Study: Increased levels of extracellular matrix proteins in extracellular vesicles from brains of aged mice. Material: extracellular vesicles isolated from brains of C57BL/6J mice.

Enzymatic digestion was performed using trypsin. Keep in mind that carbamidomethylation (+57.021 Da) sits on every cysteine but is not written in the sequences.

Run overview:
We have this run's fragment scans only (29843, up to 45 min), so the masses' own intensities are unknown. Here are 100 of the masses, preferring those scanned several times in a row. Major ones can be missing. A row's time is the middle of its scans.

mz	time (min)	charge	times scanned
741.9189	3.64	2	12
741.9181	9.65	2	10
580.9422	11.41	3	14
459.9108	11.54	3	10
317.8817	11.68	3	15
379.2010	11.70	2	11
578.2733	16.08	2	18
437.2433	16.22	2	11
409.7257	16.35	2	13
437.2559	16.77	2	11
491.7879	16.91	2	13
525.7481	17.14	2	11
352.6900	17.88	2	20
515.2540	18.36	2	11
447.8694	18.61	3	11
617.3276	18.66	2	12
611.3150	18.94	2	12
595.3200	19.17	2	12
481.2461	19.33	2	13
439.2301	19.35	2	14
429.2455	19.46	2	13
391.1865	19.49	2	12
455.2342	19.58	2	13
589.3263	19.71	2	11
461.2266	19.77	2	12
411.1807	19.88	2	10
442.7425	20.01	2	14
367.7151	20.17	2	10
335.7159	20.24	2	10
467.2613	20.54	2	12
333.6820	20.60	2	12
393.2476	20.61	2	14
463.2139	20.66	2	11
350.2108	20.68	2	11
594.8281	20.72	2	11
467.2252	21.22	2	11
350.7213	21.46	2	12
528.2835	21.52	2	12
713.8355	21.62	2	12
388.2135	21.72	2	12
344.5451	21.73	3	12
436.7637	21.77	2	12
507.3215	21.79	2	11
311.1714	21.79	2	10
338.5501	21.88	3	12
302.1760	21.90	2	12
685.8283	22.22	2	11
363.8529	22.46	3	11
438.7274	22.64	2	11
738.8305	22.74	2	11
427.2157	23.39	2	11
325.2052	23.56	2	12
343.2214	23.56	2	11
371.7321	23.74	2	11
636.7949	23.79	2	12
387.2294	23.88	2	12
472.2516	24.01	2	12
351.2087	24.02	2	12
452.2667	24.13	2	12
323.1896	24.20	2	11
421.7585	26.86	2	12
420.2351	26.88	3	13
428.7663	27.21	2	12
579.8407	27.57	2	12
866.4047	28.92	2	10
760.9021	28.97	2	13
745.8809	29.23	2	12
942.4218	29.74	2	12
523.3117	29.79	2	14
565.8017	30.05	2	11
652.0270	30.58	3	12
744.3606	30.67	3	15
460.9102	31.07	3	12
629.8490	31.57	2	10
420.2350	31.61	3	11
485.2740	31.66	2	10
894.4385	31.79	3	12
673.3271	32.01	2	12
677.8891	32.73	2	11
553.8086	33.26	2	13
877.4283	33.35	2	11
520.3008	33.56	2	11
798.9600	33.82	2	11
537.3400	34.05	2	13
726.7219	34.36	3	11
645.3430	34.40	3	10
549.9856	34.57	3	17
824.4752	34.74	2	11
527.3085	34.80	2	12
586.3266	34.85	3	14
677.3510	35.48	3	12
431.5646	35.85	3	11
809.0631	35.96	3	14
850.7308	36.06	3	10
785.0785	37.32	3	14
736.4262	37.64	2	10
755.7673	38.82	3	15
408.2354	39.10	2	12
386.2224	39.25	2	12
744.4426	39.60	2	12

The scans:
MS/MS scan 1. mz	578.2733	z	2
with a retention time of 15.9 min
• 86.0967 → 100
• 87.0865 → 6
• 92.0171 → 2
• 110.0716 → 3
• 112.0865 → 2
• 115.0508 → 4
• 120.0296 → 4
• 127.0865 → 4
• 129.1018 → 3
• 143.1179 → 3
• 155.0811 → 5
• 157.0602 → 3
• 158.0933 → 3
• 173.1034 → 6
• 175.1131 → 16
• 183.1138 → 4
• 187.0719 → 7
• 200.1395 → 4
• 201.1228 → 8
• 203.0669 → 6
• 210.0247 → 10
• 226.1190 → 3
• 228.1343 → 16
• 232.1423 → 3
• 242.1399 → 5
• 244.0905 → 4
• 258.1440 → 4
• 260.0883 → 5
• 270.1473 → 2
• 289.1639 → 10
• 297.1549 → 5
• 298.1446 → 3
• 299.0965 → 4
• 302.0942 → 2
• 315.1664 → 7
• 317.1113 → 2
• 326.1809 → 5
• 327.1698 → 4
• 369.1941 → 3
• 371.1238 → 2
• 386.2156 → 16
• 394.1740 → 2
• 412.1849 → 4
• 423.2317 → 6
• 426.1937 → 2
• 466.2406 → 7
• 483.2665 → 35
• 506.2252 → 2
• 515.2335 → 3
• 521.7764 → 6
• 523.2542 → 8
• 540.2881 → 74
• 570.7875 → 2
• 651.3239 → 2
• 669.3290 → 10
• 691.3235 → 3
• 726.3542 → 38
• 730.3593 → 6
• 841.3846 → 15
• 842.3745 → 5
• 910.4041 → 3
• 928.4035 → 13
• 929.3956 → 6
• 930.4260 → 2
Rank 1: GGLSDGEGPPGGR
Conf.: 0.99
Other candidates: none in contention
Interpreted peaks:
| m/z | ion |
|---|---|
| 232.1423 | y2 |
| 289.1639 | y3 |
| 386.2156 | y4 |
| 483.2665 | y5 |
| 540.2881 | y6 |
| 669.3290 | y7 |
| 726.3542 | y8 |
| 841.3846 | y9 |
| 928.4035 | y10 |
| 115.0508 | b2 |
| 228.1343 | b3 |
| 315.1664 | b4 |
| 158.0933 | y1-NH3 |
| 369.1941 | y4-NH3 |
| 466.2406 | y5-NH3 |
| 523.2542 | y6-NH3 |
| 651.3239 | y7-H2O |
| 910.4041 | y10-H2O |
| 297.1549 | b4-H2O |
| 412.1849 | b5-H2O |
| 200.1395 | a3 |
| 127.0865 | int(GP-CO) |
| 155.0811 | int(GP) |
| 183.1138 | int(LS-H2O) |
| 187.0719 | int(GE) |
| 201.1228 | int(LS) |
| 203.0669 | int(SD) |
| 258.1440 | int(GLS) |
| 260.0883 | int(SDG) |
| 86.0967 | imm(L/I) |
| 112.0865 | imm(R-NH3) |

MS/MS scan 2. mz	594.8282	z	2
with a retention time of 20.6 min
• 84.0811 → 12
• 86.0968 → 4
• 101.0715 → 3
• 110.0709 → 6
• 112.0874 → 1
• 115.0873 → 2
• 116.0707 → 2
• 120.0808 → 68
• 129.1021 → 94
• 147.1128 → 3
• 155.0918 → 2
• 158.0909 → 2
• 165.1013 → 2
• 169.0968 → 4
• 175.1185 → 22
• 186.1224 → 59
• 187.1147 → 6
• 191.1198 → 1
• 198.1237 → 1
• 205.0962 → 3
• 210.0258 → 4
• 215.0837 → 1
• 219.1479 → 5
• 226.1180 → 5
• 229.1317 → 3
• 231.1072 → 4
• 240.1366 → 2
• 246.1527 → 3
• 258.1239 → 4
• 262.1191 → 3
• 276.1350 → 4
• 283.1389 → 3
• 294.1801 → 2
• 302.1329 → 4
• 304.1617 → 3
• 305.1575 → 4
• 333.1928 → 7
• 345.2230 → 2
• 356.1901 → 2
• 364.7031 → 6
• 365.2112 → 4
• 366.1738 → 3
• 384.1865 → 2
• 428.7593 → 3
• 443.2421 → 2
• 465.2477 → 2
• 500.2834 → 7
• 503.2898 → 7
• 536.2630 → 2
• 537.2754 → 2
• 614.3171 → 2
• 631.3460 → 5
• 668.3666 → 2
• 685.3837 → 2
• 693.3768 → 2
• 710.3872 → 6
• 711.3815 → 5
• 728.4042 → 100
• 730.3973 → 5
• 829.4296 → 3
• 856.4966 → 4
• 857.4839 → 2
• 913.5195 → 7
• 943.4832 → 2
Rank 1: GAFGKPQGTVAR
Conf.: 0.99
Other candidates: none in contention
Interpreted peaks:
| m/z | ion |
|---|---|
| 175.1185 | y1 |
| 246.1527 | y2 |
| 345.2230 | y3 |
| 503.2898 | y5 |
| 631.3460 | y6 |
| 728.4042 | y7 |
| 364.7031 | y7²⁺ |
| 856.4966 | y8 |
| 428.7593 | y8²⁺ |
| 913.5195 | y9 |
| 276.1350 | b3 |
| 943.4832 | b10 |
| 158.0909 | y1-NH3 |
| 229.1317 | y2-NH3 |
| 614.3171 | y6-NH3 |
| 710.3872 | y7-H2O |
| 711.3815 | y7-NH3 |
| 356.1901 | y7-NH3²⁺ |
| 258.1239 | b3-H2O |
| 443.2421 | b5-H2O |
| 101.0715 | a2 |
| 186.1224 | int(GK) |
| 198.1237 | int(PQ-CO) |
| 205.0962 | int(FG) |
| 226.1180 | int(PQ) |
| 283.1389 | int(PQG) |
| 333.1928 | int(FGK) |
| 384.1865 | int(PQGT) |
| 84.0811 | imm(K-NH3) |
| 112.0874 | imm(R-NH3) |
| 120.0808 | imm(F) |

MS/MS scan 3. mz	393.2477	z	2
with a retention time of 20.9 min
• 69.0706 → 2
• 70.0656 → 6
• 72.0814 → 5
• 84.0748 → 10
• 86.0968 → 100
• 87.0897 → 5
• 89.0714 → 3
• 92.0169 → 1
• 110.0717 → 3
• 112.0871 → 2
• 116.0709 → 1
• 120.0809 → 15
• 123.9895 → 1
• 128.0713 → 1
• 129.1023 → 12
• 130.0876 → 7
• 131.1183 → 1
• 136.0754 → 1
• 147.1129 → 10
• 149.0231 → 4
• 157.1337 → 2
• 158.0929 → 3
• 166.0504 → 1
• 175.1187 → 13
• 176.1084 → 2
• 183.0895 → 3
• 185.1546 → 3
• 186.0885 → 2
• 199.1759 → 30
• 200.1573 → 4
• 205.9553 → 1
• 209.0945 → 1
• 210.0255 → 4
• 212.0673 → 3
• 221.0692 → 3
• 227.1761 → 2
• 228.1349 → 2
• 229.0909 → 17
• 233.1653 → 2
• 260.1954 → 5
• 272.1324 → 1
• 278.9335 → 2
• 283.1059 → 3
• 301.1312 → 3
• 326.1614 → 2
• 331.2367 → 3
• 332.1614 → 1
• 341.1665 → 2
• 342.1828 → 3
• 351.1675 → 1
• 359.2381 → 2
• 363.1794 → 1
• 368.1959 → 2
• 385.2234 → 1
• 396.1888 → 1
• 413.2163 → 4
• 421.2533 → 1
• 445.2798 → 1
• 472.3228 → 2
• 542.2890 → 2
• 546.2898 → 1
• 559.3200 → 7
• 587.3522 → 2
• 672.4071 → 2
Rank 1: LINNAIK
Conf.: 0.99
Other candidates: none in contention
Interpreted peaks:
| m/z | ion |
|---|---|
| 147.1129 | y1 |
| 260.1954 | y2 |
| 331.2367 | y3 |
| 445.2798 | y4 |
| 559.3200 | y5 |
| 672.4071 | y6 |
| 227.1761 | b2 |
| 129.1023 | y1-H2O |
| 130.0876 | y1-NH3 |
| 542.2890 | y5-NH3 |
| 413.2163 | int(INNA) |
| 86.0968 | imm(L/I) |

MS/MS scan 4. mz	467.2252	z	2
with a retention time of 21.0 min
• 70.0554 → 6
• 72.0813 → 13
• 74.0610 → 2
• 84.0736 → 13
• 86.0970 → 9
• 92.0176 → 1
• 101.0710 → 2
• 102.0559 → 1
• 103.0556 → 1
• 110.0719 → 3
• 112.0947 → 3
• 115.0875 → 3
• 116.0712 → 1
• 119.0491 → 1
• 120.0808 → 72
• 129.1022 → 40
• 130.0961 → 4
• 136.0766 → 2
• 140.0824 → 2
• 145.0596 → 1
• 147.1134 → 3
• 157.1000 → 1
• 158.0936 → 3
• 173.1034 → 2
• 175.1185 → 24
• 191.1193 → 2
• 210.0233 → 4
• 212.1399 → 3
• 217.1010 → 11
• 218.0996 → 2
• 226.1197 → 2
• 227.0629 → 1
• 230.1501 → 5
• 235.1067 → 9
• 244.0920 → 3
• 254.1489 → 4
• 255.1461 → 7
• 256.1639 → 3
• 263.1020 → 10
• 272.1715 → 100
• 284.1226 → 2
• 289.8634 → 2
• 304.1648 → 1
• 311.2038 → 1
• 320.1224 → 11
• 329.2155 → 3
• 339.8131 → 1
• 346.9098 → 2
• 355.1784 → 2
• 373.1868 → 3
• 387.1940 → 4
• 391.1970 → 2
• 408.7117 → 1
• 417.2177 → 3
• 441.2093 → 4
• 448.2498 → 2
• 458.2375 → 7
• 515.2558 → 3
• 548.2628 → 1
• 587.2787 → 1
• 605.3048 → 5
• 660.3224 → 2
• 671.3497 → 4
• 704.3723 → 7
Rank 1: FDGVQDPR
Conf.: 0.99
Other candidates: none in contention
Interpreted peaks:
| m/z | ion |
|---|---|
| 175.1185 | y1 |
| 272.1715 | y2 |
| 387.1940 | y3 |
| 515.2558 | y4 |
| 671.3497 | y6 |
| 263.1020 | b2 |
| 320.1224 | b3 |
| 158.0936 | y1-NH3 |
| 255.1461 | y2-NH3 |
| 235.1067 | a2 |
| 244.0920 | int(QD) |
| 72.0813 | imm(V) |
| 101.0710 | imm(Q) |
| 120.0808 | imm(F) |
Another precursor seems to contribute: TKVFPGER (2+), giving b2 230.1501, b3 329.2155, y4 458.2375, y5 605.3048, y6 704.3723

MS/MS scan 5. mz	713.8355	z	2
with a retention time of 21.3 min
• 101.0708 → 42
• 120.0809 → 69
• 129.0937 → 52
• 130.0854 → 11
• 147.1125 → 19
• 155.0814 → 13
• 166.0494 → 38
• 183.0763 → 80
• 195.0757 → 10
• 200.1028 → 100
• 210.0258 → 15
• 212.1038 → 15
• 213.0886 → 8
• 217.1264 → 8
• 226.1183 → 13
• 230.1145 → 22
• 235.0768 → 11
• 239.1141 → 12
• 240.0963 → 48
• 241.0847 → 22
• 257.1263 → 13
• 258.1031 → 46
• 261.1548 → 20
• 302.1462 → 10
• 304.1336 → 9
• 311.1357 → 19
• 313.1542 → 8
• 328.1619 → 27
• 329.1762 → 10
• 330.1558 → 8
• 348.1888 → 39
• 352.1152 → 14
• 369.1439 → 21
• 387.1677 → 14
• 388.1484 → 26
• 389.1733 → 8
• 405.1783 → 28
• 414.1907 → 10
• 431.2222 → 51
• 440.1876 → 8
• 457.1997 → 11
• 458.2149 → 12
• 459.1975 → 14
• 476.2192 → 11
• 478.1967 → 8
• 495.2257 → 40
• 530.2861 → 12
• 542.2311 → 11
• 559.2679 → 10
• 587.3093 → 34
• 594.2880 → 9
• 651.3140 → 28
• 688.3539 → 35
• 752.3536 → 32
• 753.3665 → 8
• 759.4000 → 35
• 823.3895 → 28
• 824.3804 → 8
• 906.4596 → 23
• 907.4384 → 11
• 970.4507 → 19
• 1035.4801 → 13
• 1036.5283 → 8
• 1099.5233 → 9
Rank 1: AQQEFATGVM(+15.99)SNK
Conf.: 0.99
Other candidates: none in contention
Interpreted peaks:
| m/z | ion |
|---|---|
| 147.1125 | y1 |
| 261.1548 | y2 |
| 348.1888 | y3 |
| 495.2257 | y4 |
| 594.2880 | y5 |
| 651.3140 | y6 |
| 752.3536 | y7 |
| 823.3895 | y8 |
| 970.4507 | y9 |
| 1099.5233 | y10 |
| 200.1028 | b2 |
| 328.1619 | b3 |
| 457.1997 | b4 |
| 130.0854 | y1-NH3 |
| 431.2222 | y4-CH4SO |
| 478.1967 | y4-NH3 |
| 587.3093 | y6-CH4SO |
| 759.4000 | y8-CH4SO |
| 183.0763 | b2-NH3 |
| 311.1357 | b3-NH3 |
| 212.1038 | int(ATG-H2O) |
| 230.1145 | int(ATG) |
| 304.1336 | int(GVM(+15.99)) |
| 387.1677 | int(QEF-H2O) |
| 405.1783 | int(QEF) |
| 101.0708 | imm(Q) |
| 120.0809 | imm(F) |

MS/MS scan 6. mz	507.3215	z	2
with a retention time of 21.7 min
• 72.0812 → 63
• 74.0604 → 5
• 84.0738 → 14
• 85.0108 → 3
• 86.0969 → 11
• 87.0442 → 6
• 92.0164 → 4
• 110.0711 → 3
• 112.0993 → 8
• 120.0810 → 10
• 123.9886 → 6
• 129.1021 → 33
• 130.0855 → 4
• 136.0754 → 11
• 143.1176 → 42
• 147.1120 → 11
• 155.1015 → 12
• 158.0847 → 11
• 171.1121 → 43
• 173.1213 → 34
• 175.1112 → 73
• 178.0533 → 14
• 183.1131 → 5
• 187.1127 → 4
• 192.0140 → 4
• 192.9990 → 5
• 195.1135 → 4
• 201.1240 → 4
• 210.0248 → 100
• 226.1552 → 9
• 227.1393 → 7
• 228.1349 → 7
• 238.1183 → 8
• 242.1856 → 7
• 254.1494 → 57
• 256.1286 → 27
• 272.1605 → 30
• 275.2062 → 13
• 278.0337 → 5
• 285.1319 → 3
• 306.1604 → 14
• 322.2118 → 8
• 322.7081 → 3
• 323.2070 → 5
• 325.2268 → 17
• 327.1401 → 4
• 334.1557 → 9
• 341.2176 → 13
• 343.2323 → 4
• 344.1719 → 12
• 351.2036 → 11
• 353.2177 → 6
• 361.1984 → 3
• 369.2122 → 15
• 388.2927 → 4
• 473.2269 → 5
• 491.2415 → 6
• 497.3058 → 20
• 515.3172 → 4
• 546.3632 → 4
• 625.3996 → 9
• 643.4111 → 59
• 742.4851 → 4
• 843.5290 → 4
Rank 1: VATVPGTLKK
Conf.: 0.99
Other candidates: none in contention
Interpreted peaks:
| m/z | ion |
|---|---|
| 147.1120 | y1 |
| 275.2062 | y2 |
| 388.2927 | y3 |
| 546.3632 | y5 |
| 643.4111 | y6 |
| 322.2118 | y6²⁺ |
| 742.4851 | y7 |
| 843.5290 | y8 |
| 171.1121 | b2 |
| 272.1605 | b3 |
| 129.1021 | y1-H2O |
| 130.0855 | y1-NH3 |
| 625.3996 | y6-H2O |
| 254.1494 | b3-H2O |
| 353.2177 | b4-H2O |
| 143.1176 | a2 |
| 238.1183 | int(PGT-H2O) |
| 256.1286 | int(PGT) |
| 343.2323 | int(TLK) |
| 369.2122 | int(ATVP) |
| 497.3058 | int(PGTLK) |
| 72.0812 | imm(V) |
| 74.0604 | imm(T) |
| 86.0969 | imm(L/I) |

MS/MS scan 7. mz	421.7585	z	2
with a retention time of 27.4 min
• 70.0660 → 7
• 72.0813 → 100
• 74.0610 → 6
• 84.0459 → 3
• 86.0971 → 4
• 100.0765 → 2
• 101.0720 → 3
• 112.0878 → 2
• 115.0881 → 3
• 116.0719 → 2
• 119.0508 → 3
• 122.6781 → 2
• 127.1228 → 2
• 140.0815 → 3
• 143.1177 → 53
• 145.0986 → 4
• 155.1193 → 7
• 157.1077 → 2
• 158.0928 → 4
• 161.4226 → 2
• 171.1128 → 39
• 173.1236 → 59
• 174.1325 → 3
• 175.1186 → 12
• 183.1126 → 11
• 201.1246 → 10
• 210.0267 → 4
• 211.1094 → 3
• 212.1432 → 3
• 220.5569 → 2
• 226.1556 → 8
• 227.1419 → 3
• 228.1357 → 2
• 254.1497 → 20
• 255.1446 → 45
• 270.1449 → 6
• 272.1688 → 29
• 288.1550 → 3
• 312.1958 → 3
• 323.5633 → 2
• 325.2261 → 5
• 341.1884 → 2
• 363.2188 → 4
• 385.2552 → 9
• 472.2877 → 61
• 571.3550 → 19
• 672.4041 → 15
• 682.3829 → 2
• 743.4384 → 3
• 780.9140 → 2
Rank 1: VATVSLPR
Conf.: 0.99
Other candidates: none in contention
Interpreted peaks:
| m/z | ion |
|---|---|
| 175.1186 | y1 |
| 272.1688 | y2 |
| 385.2552 | y3 |
| 472.2877 | y4 |
| 672.4041 | y6 |
| 743.4384 | y7 |
| 171.1128 | b2 |
| 157.1077 | y1-H2O |
| 158.0928 | y1-NH3 |
| 255.1446 | y2-NH3 |
| 228.1357 | y4-NH3²⁺ |
| 363.2188 | y7-H2O²⁺ |
| 254.1497 | b3-H2O |
| 143.1177 | a2 |
| 183.1126 | int(TV-H2O) |
| 201.1246 | int(TV) |
| 270.1449 | int(TVS-H2O) |
| 288.1550 | int(TVS) |
| 70.0660 | imm(P) |
| 72.0813 | imm(V) |
| 74.0610 | imm(T) |
| 86.0971 | imm(L/I) |
| 112.0878 | imm(R-NH3) |

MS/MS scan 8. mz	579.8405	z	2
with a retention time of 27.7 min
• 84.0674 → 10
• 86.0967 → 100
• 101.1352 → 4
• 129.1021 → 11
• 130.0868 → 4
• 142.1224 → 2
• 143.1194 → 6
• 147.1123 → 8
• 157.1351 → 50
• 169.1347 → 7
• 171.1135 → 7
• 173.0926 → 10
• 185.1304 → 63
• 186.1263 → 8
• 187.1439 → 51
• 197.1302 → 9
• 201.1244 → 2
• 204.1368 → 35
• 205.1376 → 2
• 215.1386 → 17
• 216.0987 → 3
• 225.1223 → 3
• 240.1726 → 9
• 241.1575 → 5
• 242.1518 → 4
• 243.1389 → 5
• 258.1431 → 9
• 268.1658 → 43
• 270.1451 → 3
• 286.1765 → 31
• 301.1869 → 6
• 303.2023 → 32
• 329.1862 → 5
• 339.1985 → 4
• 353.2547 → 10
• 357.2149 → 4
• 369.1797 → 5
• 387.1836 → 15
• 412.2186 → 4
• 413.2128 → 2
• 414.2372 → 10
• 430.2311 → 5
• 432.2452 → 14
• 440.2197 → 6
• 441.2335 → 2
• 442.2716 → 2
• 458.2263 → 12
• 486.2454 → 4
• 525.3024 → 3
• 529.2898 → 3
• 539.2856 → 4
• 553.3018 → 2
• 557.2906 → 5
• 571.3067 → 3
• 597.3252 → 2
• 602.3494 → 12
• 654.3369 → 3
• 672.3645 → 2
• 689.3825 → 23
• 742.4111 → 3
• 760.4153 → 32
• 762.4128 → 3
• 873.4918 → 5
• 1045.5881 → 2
Rank 1: IATLASGLEVGK
Conf.: 0.99
Other candidates: none in contention
Interpreted peaks:
| m/z | ion |
|---|---|
| 147.1123 | y1 |
| 204.1368 | y2 |
| 303.2023 | y3 |
| 432.2452 | y4 |
| 602.3494 | y6 |
| 689.3825 | y7 |
| 760.4153 | y8 |
| 873.4918 | y9 |
| 1045.5881 | y11 |
| 185.1304 | b2 |
| 286.1765 | b3 |
| 129.1021 | y1-H2O |
| 130.0868 | y1-NH3 |
| 414.2372 | y4-H2O |
| 672.3645 | y7-NH3 |
| 742.4111 | y8-H2O |
| 268.1658 | b3-H2O |
| 157.1351 | a2 |
| 143.1194 | int(GL-CO) |
| 171.1135 | int(GL) |
| 173.0926 | int(AT) |
| 187.1439 | int(TL-CO) |
| 197.1302 | int(TL-H2O) |
| 215.1386 | int(TL) |
| 216.0987 | int(ASG) |
| 258.1431 | int(SGL) |
| 357.2149 | int(ATLA) |
| 86.0967 | imm(L/I) |
| 205.1376 | y2+i |

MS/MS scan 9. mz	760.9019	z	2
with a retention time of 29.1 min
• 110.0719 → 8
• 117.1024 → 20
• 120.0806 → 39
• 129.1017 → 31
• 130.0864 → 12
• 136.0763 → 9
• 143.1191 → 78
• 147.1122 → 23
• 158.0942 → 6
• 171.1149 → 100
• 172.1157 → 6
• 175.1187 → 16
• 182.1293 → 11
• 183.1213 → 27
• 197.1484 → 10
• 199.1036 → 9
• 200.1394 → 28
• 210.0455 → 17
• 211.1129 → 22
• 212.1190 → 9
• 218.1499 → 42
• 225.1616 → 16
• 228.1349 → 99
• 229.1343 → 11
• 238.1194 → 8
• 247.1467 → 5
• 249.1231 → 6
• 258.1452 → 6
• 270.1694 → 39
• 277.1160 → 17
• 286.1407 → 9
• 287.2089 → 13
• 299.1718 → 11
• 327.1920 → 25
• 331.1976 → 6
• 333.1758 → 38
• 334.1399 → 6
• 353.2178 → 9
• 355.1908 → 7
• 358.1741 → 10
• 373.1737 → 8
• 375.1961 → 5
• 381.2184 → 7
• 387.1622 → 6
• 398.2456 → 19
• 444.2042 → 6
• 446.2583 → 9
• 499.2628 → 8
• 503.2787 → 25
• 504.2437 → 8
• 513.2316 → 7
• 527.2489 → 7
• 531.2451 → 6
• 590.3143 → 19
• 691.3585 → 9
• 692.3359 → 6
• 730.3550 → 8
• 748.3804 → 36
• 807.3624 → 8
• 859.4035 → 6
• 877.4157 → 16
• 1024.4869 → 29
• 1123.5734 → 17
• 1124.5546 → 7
Rank 1: AVVQVFEGTSGIDAK
Conf.: 0.99
Other candidates: none in contention
Interpreted peaks:
| m/z | ion |
|---|---|
| 147.1122 | y1 |
| 218.1499 | y2 |
| 333.1758 | y3 |
| 446.2583 | y4 |
| 503.2787 | y5 |
| 590.3143 | y6 |
| 691.3585 | y7 |
| 748.3804 | y8 |
| 877.4157 | y9 |
| 1024.4869 | y10 |
| 1123.5734 | y11 |
| 171.1149 | b2 |
| 398.2456 | b4 |
| 129.1017 | y1-H2O |
| 130.0864 | y1-NH3 |
| 200.1394 | y2-H2O |
| 859.4035 | y9-H2O |
| 504.2437 | y10-NH3²⁺ |
| 381.2184 | b4-NH3 |
| 143.1191 | a2 |
| 228.1349 | int(VQ) |
| 249.1231 | int(FE-CO) |
| 258.1452 | int(SGI) |
| 277.1160 | int(FE) |
| 286.1407 | int(GID) |
| 334.1399 | int(FEG) |
| 120.0806 | imm(F) |

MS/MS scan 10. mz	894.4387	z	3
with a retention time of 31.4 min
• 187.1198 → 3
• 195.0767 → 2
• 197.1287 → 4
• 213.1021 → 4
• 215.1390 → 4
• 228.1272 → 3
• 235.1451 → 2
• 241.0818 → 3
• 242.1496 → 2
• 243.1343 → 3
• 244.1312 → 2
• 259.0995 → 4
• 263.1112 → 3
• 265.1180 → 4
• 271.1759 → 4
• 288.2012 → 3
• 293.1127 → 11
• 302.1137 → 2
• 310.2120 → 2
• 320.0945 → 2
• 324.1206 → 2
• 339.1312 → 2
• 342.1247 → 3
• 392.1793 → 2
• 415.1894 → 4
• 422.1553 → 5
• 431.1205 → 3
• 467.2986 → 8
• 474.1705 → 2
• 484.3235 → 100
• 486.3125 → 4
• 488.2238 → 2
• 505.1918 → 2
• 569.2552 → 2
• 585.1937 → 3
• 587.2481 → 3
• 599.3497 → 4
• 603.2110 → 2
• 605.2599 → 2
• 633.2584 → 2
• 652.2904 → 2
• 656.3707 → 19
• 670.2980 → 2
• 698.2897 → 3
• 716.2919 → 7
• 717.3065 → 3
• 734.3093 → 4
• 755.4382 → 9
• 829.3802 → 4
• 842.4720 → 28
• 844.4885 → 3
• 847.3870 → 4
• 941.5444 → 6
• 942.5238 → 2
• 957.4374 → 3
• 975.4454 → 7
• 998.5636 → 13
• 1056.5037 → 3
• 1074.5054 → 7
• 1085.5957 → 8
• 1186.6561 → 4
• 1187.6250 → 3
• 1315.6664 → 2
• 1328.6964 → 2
Rank 1: LEGDM(+15.99)ATIQVYEETSGVSVGDPVLR
Conf.: 0.99
Other candidates: none in contention
Interpreted peaks:
| m/z | ion |
|---|---|
| 288.2012 | y2 |
| 484.3235 | y4 |
| 599.3497 | y5 |
| 656.3707 | y6 |
| 755.4382 | y7 |
| 842.4720 | y8 |
| 941.5444 | y9 |
| 998.5636 | y10 |
| 1085.5957 | y11 |
| 1186.6561 | y12 |
| 1315.6664 | y13 |
| 243.1343 | b2 |
| 415.1894 | b4 |
| 633.2584 | b6 |
| 734.3093 | b7 |
| 847.3870 | b8 |
| 975.4454 | b9 |
| 1074.5054 | b10 |
| 271.1759 | y2-NH3 |
| 467.2986 | y4-NH3 |
| 569.2552 | b6-CH4SO |
| 716.2919 | b7-H2O |
| 829.3802 | b8-H2O |
| 957.4374 | b9-H2O |
| 1056.5037 | b10-H2O |
| 215.1390 | a2 |
| 605.2599 | a6 |
| 197.1287 | int(PV) |
| 242.1496 | int(IQ) |
| 244.1312 | int(SGV) |
| 265.1180 | int(YE-CO) |
| 293.1127 | int(YE) |
| 310.2120 | int(PVL) |
| 392.1793 | int(VYE) |
| 422.1553 | int(YEE) |

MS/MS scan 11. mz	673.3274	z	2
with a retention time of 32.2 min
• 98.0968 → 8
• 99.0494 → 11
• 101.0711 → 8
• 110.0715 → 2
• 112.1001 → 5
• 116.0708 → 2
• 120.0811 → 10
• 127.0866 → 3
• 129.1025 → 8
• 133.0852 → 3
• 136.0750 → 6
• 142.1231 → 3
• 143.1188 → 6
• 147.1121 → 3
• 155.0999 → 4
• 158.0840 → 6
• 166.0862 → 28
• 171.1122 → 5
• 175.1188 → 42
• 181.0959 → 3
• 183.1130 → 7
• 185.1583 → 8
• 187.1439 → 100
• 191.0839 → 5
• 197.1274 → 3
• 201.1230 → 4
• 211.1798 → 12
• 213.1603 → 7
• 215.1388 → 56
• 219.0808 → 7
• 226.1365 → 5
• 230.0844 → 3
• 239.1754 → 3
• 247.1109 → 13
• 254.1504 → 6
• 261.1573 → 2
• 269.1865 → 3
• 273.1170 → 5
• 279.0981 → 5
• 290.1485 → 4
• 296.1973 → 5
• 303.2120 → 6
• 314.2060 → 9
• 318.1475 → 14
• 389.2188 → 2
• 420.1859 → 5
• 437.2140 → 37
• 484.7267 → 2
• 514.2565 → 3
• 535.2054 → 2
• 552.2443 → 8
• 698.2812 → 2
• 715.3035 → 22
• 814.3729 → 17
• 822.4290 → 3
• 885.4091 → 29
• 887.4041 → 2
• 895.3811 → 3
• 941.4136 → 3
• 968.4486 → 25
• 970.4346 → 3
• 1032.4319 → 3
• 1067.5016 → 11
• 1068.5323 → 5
Rank 1: TLVM(+15.99)AVYDFDR
Conf.: 0.99
Other candidates: none in contention
Interpreted peaks:
| m/z | ion |
|---|---|
| 175.1188 | y1 |
| 290.1485 | y2 |
| 437.2140 | y3 |
| 552.2443 | y4 |
| 715.3035 | y5 |
| 814.3729 | y6 |
| 885.4091 | y7 |
| 215.1388 | b2 |
| 314.2060 | b3 |
| 273.1170 | y2-NH3 |
| 420.1859 | y3-NH3 |
| 698.2812 | y5-NH3 |
| 968.4486 | y8-CH4SO |
| 197.1274 | b2-H2O |
| 296.1973 | b3-H2O |
| 187.1439 | a2 |
| 143.1188 | int(AV-CO) |
| 171.1122 | int(AV) |
| 191.0839 | int(M(+15.99)A-CO) |
| 213.1603 | int(LV) |
| 219.0808 | int(M(+15.99)A) |
| 247.1109 | int(VM(+15.99)) |
| 279.0981 | int(YD) |
| 318.1475 | int(VM(+15.99)A) |
| 120.0811 | imm(F) |
| 136.0750 | imm(Y) |

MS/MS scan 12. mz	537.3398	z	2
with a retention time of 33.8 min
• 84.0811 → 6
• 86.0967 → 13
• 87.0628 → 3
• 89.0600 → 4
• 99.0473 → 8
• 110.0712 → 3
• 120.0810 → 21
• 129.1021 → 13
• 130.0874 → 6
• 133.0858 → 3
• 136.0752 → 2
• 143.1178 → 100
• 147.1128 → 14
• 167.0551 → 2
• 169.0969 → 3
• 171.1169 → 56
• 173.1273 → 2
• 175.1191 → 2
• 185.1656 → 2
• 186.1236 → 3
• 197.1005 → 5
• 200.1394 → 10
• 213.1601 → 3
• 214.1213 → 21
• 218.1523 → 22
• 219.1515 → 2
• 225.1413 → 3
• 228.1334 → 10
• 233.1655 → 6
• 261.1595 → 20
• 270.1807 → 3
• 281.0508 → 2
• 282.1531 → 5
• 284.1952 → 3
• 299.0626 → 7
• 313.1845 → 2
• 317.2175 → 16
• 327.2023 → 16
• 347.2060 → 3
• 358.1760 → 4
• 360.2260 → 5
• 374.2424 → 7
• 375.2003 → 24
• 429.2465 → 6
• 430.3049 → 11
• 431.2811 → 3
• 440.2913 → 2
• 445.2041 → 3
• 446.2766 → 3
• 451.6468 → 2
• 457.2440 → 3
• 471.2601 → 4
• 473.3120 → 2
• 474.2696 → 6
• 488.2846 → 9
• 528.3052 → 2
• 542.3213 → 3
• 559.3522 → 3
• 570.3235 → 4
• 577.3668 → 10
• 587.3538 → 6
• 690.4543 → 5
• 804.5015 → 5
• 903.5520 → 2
Rank 1: AVVNLFLVAK
Conf.: 0.99
Other candidates: none in contention
Interpreted peaks:
| m/z | ion |
|---|---|
| 147.1128 | y1 |
| 218.1523 | y2 |
| 317.2175 | y3 |
| 430.3049 | y4 |
| 577.3668 | y5 |
| 690.4543 | y6 |
| 804.5015 | y7 |
| 903.5520 | y8 |
| 270.1807 | b3 |
| 129.1021 | y1-H2O |
| 130.0874 | y1-NH3 |
| 200.1394 | y2-H2O |
| 143.1178 | a2 |
| 185.1656 | int(LV-CO) |
| 213.1601 | int(LV) |
| 228.1334 | int(NL) |
| 233.1655 | int(LF-CO) |
| 261.1595 | int(LF) |
| 284.1952 | int(LVA) |
| 313.1845 | int(VVN) |
| 327.2023 | int(VNL) |
| 360.2260 | int(FLV) |
| 374.2424 | int(LFL) |
| 375.2003 | int(NLF) |
| 473.3120 | int(LFLV) |
| 474.2696 | int(VNLF) |
| 488.2846 | int(NLFL) |
| 84.0811 | imm(K-NH3) |
| 86.0967 | imm(L/I) |
| 120.0810 | imm(F) |

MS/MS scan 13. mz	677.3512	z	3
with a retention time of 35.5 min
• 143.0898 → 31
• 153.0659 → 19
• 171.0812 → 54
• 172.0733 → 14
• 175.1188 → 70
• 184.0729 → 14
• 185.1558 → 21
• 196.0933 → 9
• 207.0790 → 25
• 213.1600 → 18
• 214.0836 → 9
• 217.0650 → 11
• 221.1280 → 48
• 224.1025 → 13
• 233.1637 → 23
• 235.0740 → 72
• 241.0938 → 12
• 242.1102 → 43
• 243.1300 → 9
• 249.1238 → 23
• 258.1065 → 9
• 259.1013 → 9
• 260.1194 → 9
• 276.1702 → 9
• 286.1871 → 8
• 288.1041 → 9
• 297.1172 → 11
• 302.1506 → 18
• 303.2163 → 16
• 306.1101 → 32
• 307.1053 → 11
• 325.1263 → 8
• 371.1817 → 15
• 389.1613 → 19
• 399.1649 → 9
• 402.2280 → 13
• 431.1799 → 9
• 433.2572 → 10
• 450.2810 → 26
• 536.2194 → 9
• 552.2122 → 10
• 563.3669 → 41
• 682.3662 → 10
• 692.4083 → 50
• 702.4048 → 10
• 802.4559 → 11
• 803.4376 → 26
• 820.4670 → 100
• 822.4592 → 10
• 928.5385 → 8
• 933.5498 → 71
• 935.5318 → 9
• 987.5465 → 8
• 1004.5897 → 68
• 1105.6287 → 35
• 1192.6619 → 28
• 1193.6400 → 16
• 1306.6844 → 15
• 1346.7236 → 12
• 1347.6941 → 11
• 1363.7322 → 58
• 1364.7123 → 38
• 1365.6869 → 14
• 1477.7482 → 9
Rank 1: M(+15.99)SATFIGNSTAIQELFKR
Conf.: 0.95
Other candidates: none in contention
Interpreted peaks:
| m/z | ion |
|---|---|
| 175.1188 | y1 |
| 303.2163 | y2 |
| 450.2810 | y3 |
| 563.3669 | y4 |
| 692.4083 | y5 |
| 820.4670 | y6 |
| 933.5498 | y7 |
| 1004.5897 | y8 |
| 1105.6287 | y9 |
| 1192.6619 | y10 |
| 1363.7322 | y12 |
| 682.3662 | y12²⁺ |
| 235.0740 | b2 |
| 306.1101 | b3 |
| 286.1871 | y2-NH3 |
| 433.2572 | y3-NH3 |
| 802.4559 | y6-H2O |
| 803.4376 | y6-NH3 |
| 402.2280 | y6-NH3²⁺ |
| 217.0650 | b2-H2O |
| 288.1041 | b3-H2O |
| 536.2194 | b5-H2O |
| 207.0790 | a2 |
| 172.0733 | int(GN) |
| 221.1280 | int(TF-CO) |
| 241.0938 | int(GNS-H2O) |
| 249.1238 | int(TF) |
| 258.1065 | int(QE) |
| 259.1013 | int(GNS) |
| 276.1702 | int(FK) |

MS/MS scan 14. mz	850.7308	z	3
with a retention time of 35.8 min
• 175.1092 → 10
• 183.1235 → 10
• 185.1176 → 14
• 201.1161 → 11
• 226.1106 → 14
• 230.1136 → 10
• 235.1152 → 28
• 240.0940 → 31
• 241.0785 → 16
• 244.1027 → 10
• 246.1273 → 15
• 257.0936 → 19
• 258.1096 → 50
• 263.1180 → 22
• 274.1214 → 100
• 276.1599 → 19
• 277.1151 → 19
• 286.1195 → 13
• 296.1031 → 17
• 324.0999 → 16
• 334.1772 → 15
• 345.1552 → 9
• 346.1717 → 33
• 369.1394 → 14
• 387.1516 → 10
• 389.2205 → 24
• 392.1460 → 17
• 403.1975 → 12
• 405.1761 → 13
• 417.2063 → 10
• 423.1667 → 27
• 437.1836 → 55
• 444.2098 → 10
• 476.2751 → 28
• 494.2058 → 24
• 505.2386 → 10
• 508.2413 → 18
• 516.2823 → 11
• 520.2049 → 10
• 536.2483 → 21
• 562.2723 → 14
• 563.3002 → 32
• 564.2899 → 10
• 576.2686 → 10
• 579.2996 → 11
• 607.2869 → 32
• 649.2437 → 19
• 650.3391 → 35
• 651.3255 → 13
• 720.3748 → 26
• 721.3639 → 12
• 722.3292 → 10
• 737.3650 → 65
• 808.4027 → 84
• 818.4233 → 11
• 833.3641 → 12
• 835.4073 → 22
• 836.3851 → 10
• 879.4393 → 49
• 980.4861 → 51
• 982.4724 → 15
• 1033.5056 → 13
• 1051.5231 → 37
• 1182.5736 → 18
Rank 1: LCYVALDFEQEMATAASSSSLEK
Conf.: 0.99
Other candidates: none in contention
Interpreted peaks:
| m/z | ion |
|---|---|
| 276.1599 | y2 |
| 476.2751 | y4 |
| 563.3002 | y5 |
| 650.3391 | y6 |
| 737.3650 | y7 |
| 808.4027 | y8 |
| 879.4393 | y9 |
| 980.4861 | y10 |
| 1051.5231 | y11 |
| 1182.5736 | y12 |
| 274.1214 | b2 |
| 437.1836 | b3 |
| 536.2483 | b4 |
| 607.2869 | b5 |
| 720.3748 | b6 |
| 835.4073 | b7 |
| 982.4724 | b8 |
| 1033.5056 | y11-H2O |
| 246.1273 | a2 |
| 230.1136 | int(AAS) |
| 258.1096 | int(EQ) |
| 277.1151 | int(FE) |
| 296.1031 | int(CY-CO) |
| 324.0999 | int(CY) |
| 334.1772 | int(YVA) |
| 369.1394 | int(EQE-H2O) |
| 387.1516 | int(EQE) |
| 392.1460 | int(DFE) |
| 405.1761 | int(FEQ) |
| 423.1667 | int(CYV) |
| 494.2058 | int(CYVA) |
| 520.2049 | int(DFEQ) |

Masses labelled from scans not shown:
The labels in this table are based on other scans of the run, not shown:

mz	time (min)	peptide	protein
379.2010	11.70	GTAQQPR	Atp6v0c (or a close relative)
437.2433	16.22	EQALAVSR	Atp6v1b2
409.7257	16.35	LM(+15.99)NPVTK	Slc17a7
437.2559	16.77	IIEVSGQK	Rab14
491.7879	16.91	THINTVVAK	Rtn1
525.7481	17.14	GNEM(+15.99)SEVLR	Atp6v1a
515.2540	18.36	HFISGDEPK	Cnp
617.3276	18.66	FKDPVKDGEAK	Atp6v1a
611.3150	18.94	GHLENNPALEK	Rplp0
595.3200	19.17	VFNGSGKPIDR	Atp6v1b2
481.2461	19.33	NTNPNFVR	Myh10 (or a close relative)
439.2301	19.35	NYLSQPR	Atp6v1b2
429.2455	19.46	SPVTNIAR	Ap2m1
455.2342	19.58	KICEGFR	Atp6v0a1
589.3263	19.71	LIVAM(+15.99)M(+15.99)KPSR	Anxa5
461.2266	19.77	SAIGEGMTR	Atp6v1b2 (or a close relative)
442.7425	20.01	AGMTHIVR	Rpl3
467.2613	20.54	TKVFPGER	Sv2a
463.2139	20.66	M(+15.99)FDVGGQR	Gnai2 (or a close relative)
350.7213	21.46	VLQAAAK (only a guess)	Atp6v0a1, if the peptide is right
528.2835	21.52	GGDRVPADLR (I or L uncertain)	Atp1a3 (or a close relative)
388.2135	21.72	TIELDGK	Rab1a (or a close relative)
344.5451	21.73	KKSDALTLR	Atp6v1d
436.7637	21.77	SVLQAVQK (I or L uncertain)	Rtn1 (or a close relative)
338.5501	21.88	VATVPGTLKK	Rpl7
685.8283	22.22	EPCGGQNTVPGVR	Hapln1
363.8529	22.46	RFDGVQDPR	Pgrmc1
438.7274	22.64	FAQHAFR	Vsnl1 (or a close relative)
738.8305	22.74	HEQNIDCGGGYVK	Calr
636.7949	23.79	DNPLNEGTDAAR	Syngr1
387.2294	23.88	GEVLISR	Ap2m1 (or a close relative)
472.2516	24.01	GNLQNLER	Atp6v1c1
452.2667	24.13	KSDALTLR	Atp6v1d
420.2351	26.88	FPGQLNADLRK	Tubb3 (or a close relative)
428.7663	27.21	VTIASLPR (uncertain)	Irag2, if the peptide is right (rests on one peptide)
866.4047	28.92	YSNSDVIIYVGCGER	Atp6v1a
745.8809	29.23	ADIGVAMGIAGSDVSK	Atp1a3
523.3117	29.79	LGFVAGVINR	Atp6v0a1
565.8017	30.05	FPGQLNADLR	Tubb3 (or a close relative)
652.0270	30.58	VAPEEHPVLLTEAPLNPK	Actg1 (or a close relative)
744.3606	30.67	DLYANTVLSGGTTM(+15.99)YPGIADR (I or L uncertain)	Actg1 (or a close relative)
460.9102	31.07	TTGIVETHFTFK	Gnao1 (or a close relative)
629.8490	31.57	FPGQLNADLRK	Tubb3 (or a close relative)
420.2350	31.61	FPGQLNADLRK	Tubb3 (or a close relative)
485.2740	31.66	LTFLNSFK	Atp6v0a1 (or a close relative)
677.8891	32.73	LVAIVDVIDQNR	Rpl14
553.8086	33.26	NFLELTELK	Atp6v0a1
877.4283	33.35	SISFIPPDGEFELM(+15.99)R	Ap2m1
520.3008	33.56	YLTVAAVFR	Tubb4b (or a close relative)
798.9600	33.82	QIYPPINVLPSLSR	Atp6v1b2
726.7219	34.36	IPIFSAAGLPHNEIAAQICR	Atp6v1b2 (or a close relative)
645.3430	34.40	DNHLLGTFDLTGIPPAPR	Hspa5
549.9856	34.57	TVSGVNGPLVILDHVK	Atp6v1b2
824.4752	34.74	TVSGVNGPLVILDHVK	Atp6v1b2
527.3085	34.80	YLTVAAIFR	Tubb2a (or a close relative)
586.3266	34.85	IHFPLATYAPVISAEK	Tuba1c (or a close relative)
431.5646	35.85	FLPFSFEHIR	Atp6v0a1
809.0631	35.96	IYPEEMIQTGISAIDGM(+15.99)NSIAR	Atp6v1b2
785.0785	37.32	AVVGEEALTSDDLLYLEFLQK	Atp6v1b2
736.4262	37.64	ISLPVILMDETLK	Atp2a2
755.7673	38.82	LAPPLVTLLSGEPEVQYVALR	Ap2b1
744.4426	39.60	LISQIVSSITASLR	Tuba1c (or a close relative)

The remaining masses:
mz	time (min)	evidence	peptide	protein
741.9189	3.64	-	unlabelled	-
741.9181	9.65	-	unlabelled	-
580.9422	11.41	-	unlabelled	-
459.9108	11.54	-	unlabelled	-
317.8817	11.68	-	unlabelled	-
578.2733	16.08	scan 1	GGLSDGEGPPGGR	Sv2a
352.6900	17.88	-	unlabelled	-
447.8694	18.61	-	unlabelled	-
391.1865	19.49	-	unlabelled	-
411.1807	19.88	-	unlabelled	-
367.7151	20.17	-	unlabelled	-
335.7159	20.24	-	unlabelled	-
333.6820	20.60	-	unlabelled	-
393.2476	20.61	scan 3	LINNAIK	Ap2a1 (or a close relative)
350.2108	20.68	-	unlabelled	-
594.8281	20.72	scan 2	GAFGKPQGTVAR	Rpl10l (or a close relative)
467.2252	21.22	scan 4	FDGVQDPR	Pgrmc1
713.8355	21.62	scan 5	AQQEFATGVM(+15.99)SNK	Scamp1
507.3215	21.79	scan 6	VATVPGTLKK	Rpl7
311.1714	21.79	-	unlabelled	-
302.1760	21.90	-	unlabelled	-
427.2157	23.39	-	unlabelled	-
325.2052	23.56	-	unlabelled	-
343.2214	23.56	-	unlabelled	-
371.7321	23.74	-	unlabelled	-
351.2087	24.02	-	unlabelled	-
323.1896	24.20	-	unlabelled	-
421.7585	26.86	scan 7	VATVSLPR	Trypsin (P00761) of Sus scrofa, a contaminant
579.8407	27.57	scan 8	IATLASGLEVGK	Atp1a3
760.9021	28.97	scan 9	AVVQVFEGTSGIDAK	Atp6v1b2
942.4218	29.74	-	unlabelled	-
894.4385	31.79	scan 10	LEGDM(+15.99)ATIQVYEETSGVSVGDPVLR	Atp6v1a
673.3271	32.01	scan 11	TLVM(+15.99)AVYDFDR	Syt1
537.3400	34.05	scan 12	AVVNLFLVAK	Slc32a1
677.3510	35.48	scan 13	M(+15.99)SATFIGNSTAIQELFKR	Tubb4b (or a close relative)
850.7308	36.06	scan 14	LCYVALDFEQEMATAASSSSLEK	Actg1 (or a close relative)
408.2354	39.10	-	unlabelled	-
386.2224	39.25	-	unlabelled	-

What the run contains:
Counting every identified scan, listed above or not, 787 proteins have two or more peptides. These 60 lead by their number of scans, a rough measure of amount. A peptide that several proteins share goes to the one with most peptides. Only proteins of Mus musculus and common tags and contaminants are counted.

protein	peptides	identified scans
V-type proton ATPase catalytic subunit A (Atp6v1a, P50516)	47	495
V-type proton ATPase subunit B, brain isoform (Atp6v1b2, P62814)	33	452
Actin, cytoplasmic 2 (Actg1, P63260) (or a close relative)	23	374
Tubulin beta-3 chain (Tubb3, Q9ERD7)	28	356
Sodium/potassium-transporting ATPase subunit alpha-3 (Atp1a3, Q6PIC6)	58	304
V-type proton ATPase 116 kDa subunit a 1 (Atp6v0a1, Q9Z1G4)	34	299
Tubulin alpha-1C chain (Tuba1c, P68373) (or a close relative)	22	226
Sarcoplasmic/endoplasmic reticulum calcium ATPase 2 (Atp2a2, O55143)	46	217
Ryanodine receptor 2 (Ryr2, E9Q401)	105	207
AP-2 complex subunit alpha-1 (Ap2a1, P17426)	44	184
Myosin-10 (Myh10, Q61879)	81	176
AP-2 complex subunit beta (Ap2b1, Q9DBG3)	42	160
V-type proton ATPase subunit C 1 (Atp6v1c1, Q9Z1G3)	34	146
Guanine nucleotide-binding protein G(o) subunit alpha (Gnao1, P18872)	19	130
Synaptic vesicle glycoprotein 2A (Sv2a, Q9JIS5)	19	126
V-type proton ATPase subunit H (Atp6v1h, Q8BVE3)	23	120
Synaptotagmin-1 (Syt1, P46096)	26	118
Unconventional myosin-Va (Myo5a, Q99104)	52	116
Phospholipid-transporting ATPase IA (Atp8a1, P70704)	34	111
Prolow-density lipoprotein receptor-related protein 1 (Lrp1, Q91ZX7)	48	106
AP-2 complex subunit mu (Ap2m1, P84091)	24	104
Synaptogyrin-3 (Syngr3, Q8R191)	5	104
Cytoplasmic dynein 1 heavy chain 1 (Dync1h1, Q9JHU4)	68	102
V-type proton ATPase subunit E 1 (Atp6v1e1, P50518)	23	100
Sodium/potassium-transporting ATPase subunit alpha-2 (Atp1a2, Q6PIE5)	30	94
Myosin-9 (Myh9, Q8VDD5)	56	93
Large ribosomal subunit protein uL3 (Rpl3, P27659)	22	92
Long-chain-fatty-acid--CoA ligase 6 (Acsl6, Q91WC3)	25	91
V-type proton ATPase subunit D (Atp6v1d, P57746)	17	88
Sodium/potassium-transporting ATPase subunit alpha-1 (Atp1a1, Q8VDN2)	29	87
AP-2 complex subunit alpha-2 (Ap2a2, P17427)	23	85
V-type proton ATPase subunit d 1 (Atp6v0d1, P51863)	21	82
2',3'-cyclic-nucleotide 3'-phosphodiesterase (Cnp, P16330)	27	81
Unconventional myosin-VI (Myo6, Q64331)	39	80
Calnexin (Canx, P35564)	25	77
Endoplasmic reticulum chaperone BiP (Hspa5, P20029)	32	76
Reticulon-1 (Rtn1, Q8K0T0)	7	74
Keratin, type II cytoskeletal 1 (KRT1, P04264, Homo sapiens), a common contaminant	30	73
Nucleolin (Ncl, P09405)	22	73
Tubulin beta-4B chain (Tubb4b, P68372)	7	73
Excitatory amino acid transporter 2 (Slc1a2, P43006)	12	72
V-type proton ATPase subunit F (Atp6v1f, Q9D1K2)	11	71
Protein disulfide-isomerase A3 (Pdia3, P27773)	26	69
Annexin A6 (Anxa6, P14824)	29	68
Large ribosomal subunit protein uL4 (Rpl4, Q9D8E6)	21	64
Phosphatidylinositol-3-phosphatase SAC1 (Sacm1l, Q9EP69)	21	64
ATP-dependent 6-phosphofructokinase, muscle type (Pfkm, P47857)	23	63
Annexin A5 (Anxa5, P48036)	18	62
Synaptic vesicle glycoprotein 2B (Sv2b, Q8BG39)	12	62
Large ribosomal subunit protein eL6 (Rpl6, P47911)	19	61
Vesicle-fusing ATPase (Nsf, P46460)	25	60
Large ribosomal subunit protein uL30 (Rpl7, P14148)	21	58
Membrane-associated progesterone receptor component 1 (Pgrmc1, O55022)	10	57
NADPH--cytochrome P450 reductase (Por, P37040)	21	56
Synaptogyrin-1 (Syngr1, O55100)	5	56
Plasma membrane calcium-transporting ATPase 2 (Atp2b2, Q9R0K7)	24	55
Dihydropyrimidinase-related protein 2 (Dpysl2, O08553)	18	55
Neural cell adhesion molecule 1 (Ncam1, P13595)	19	54
Calcium/calmodulin-dependent protein kinase type II subunit alpha (Camk2a, P11798)	16	54
Ferritin heavy chain (Fth1, P09528)	11	54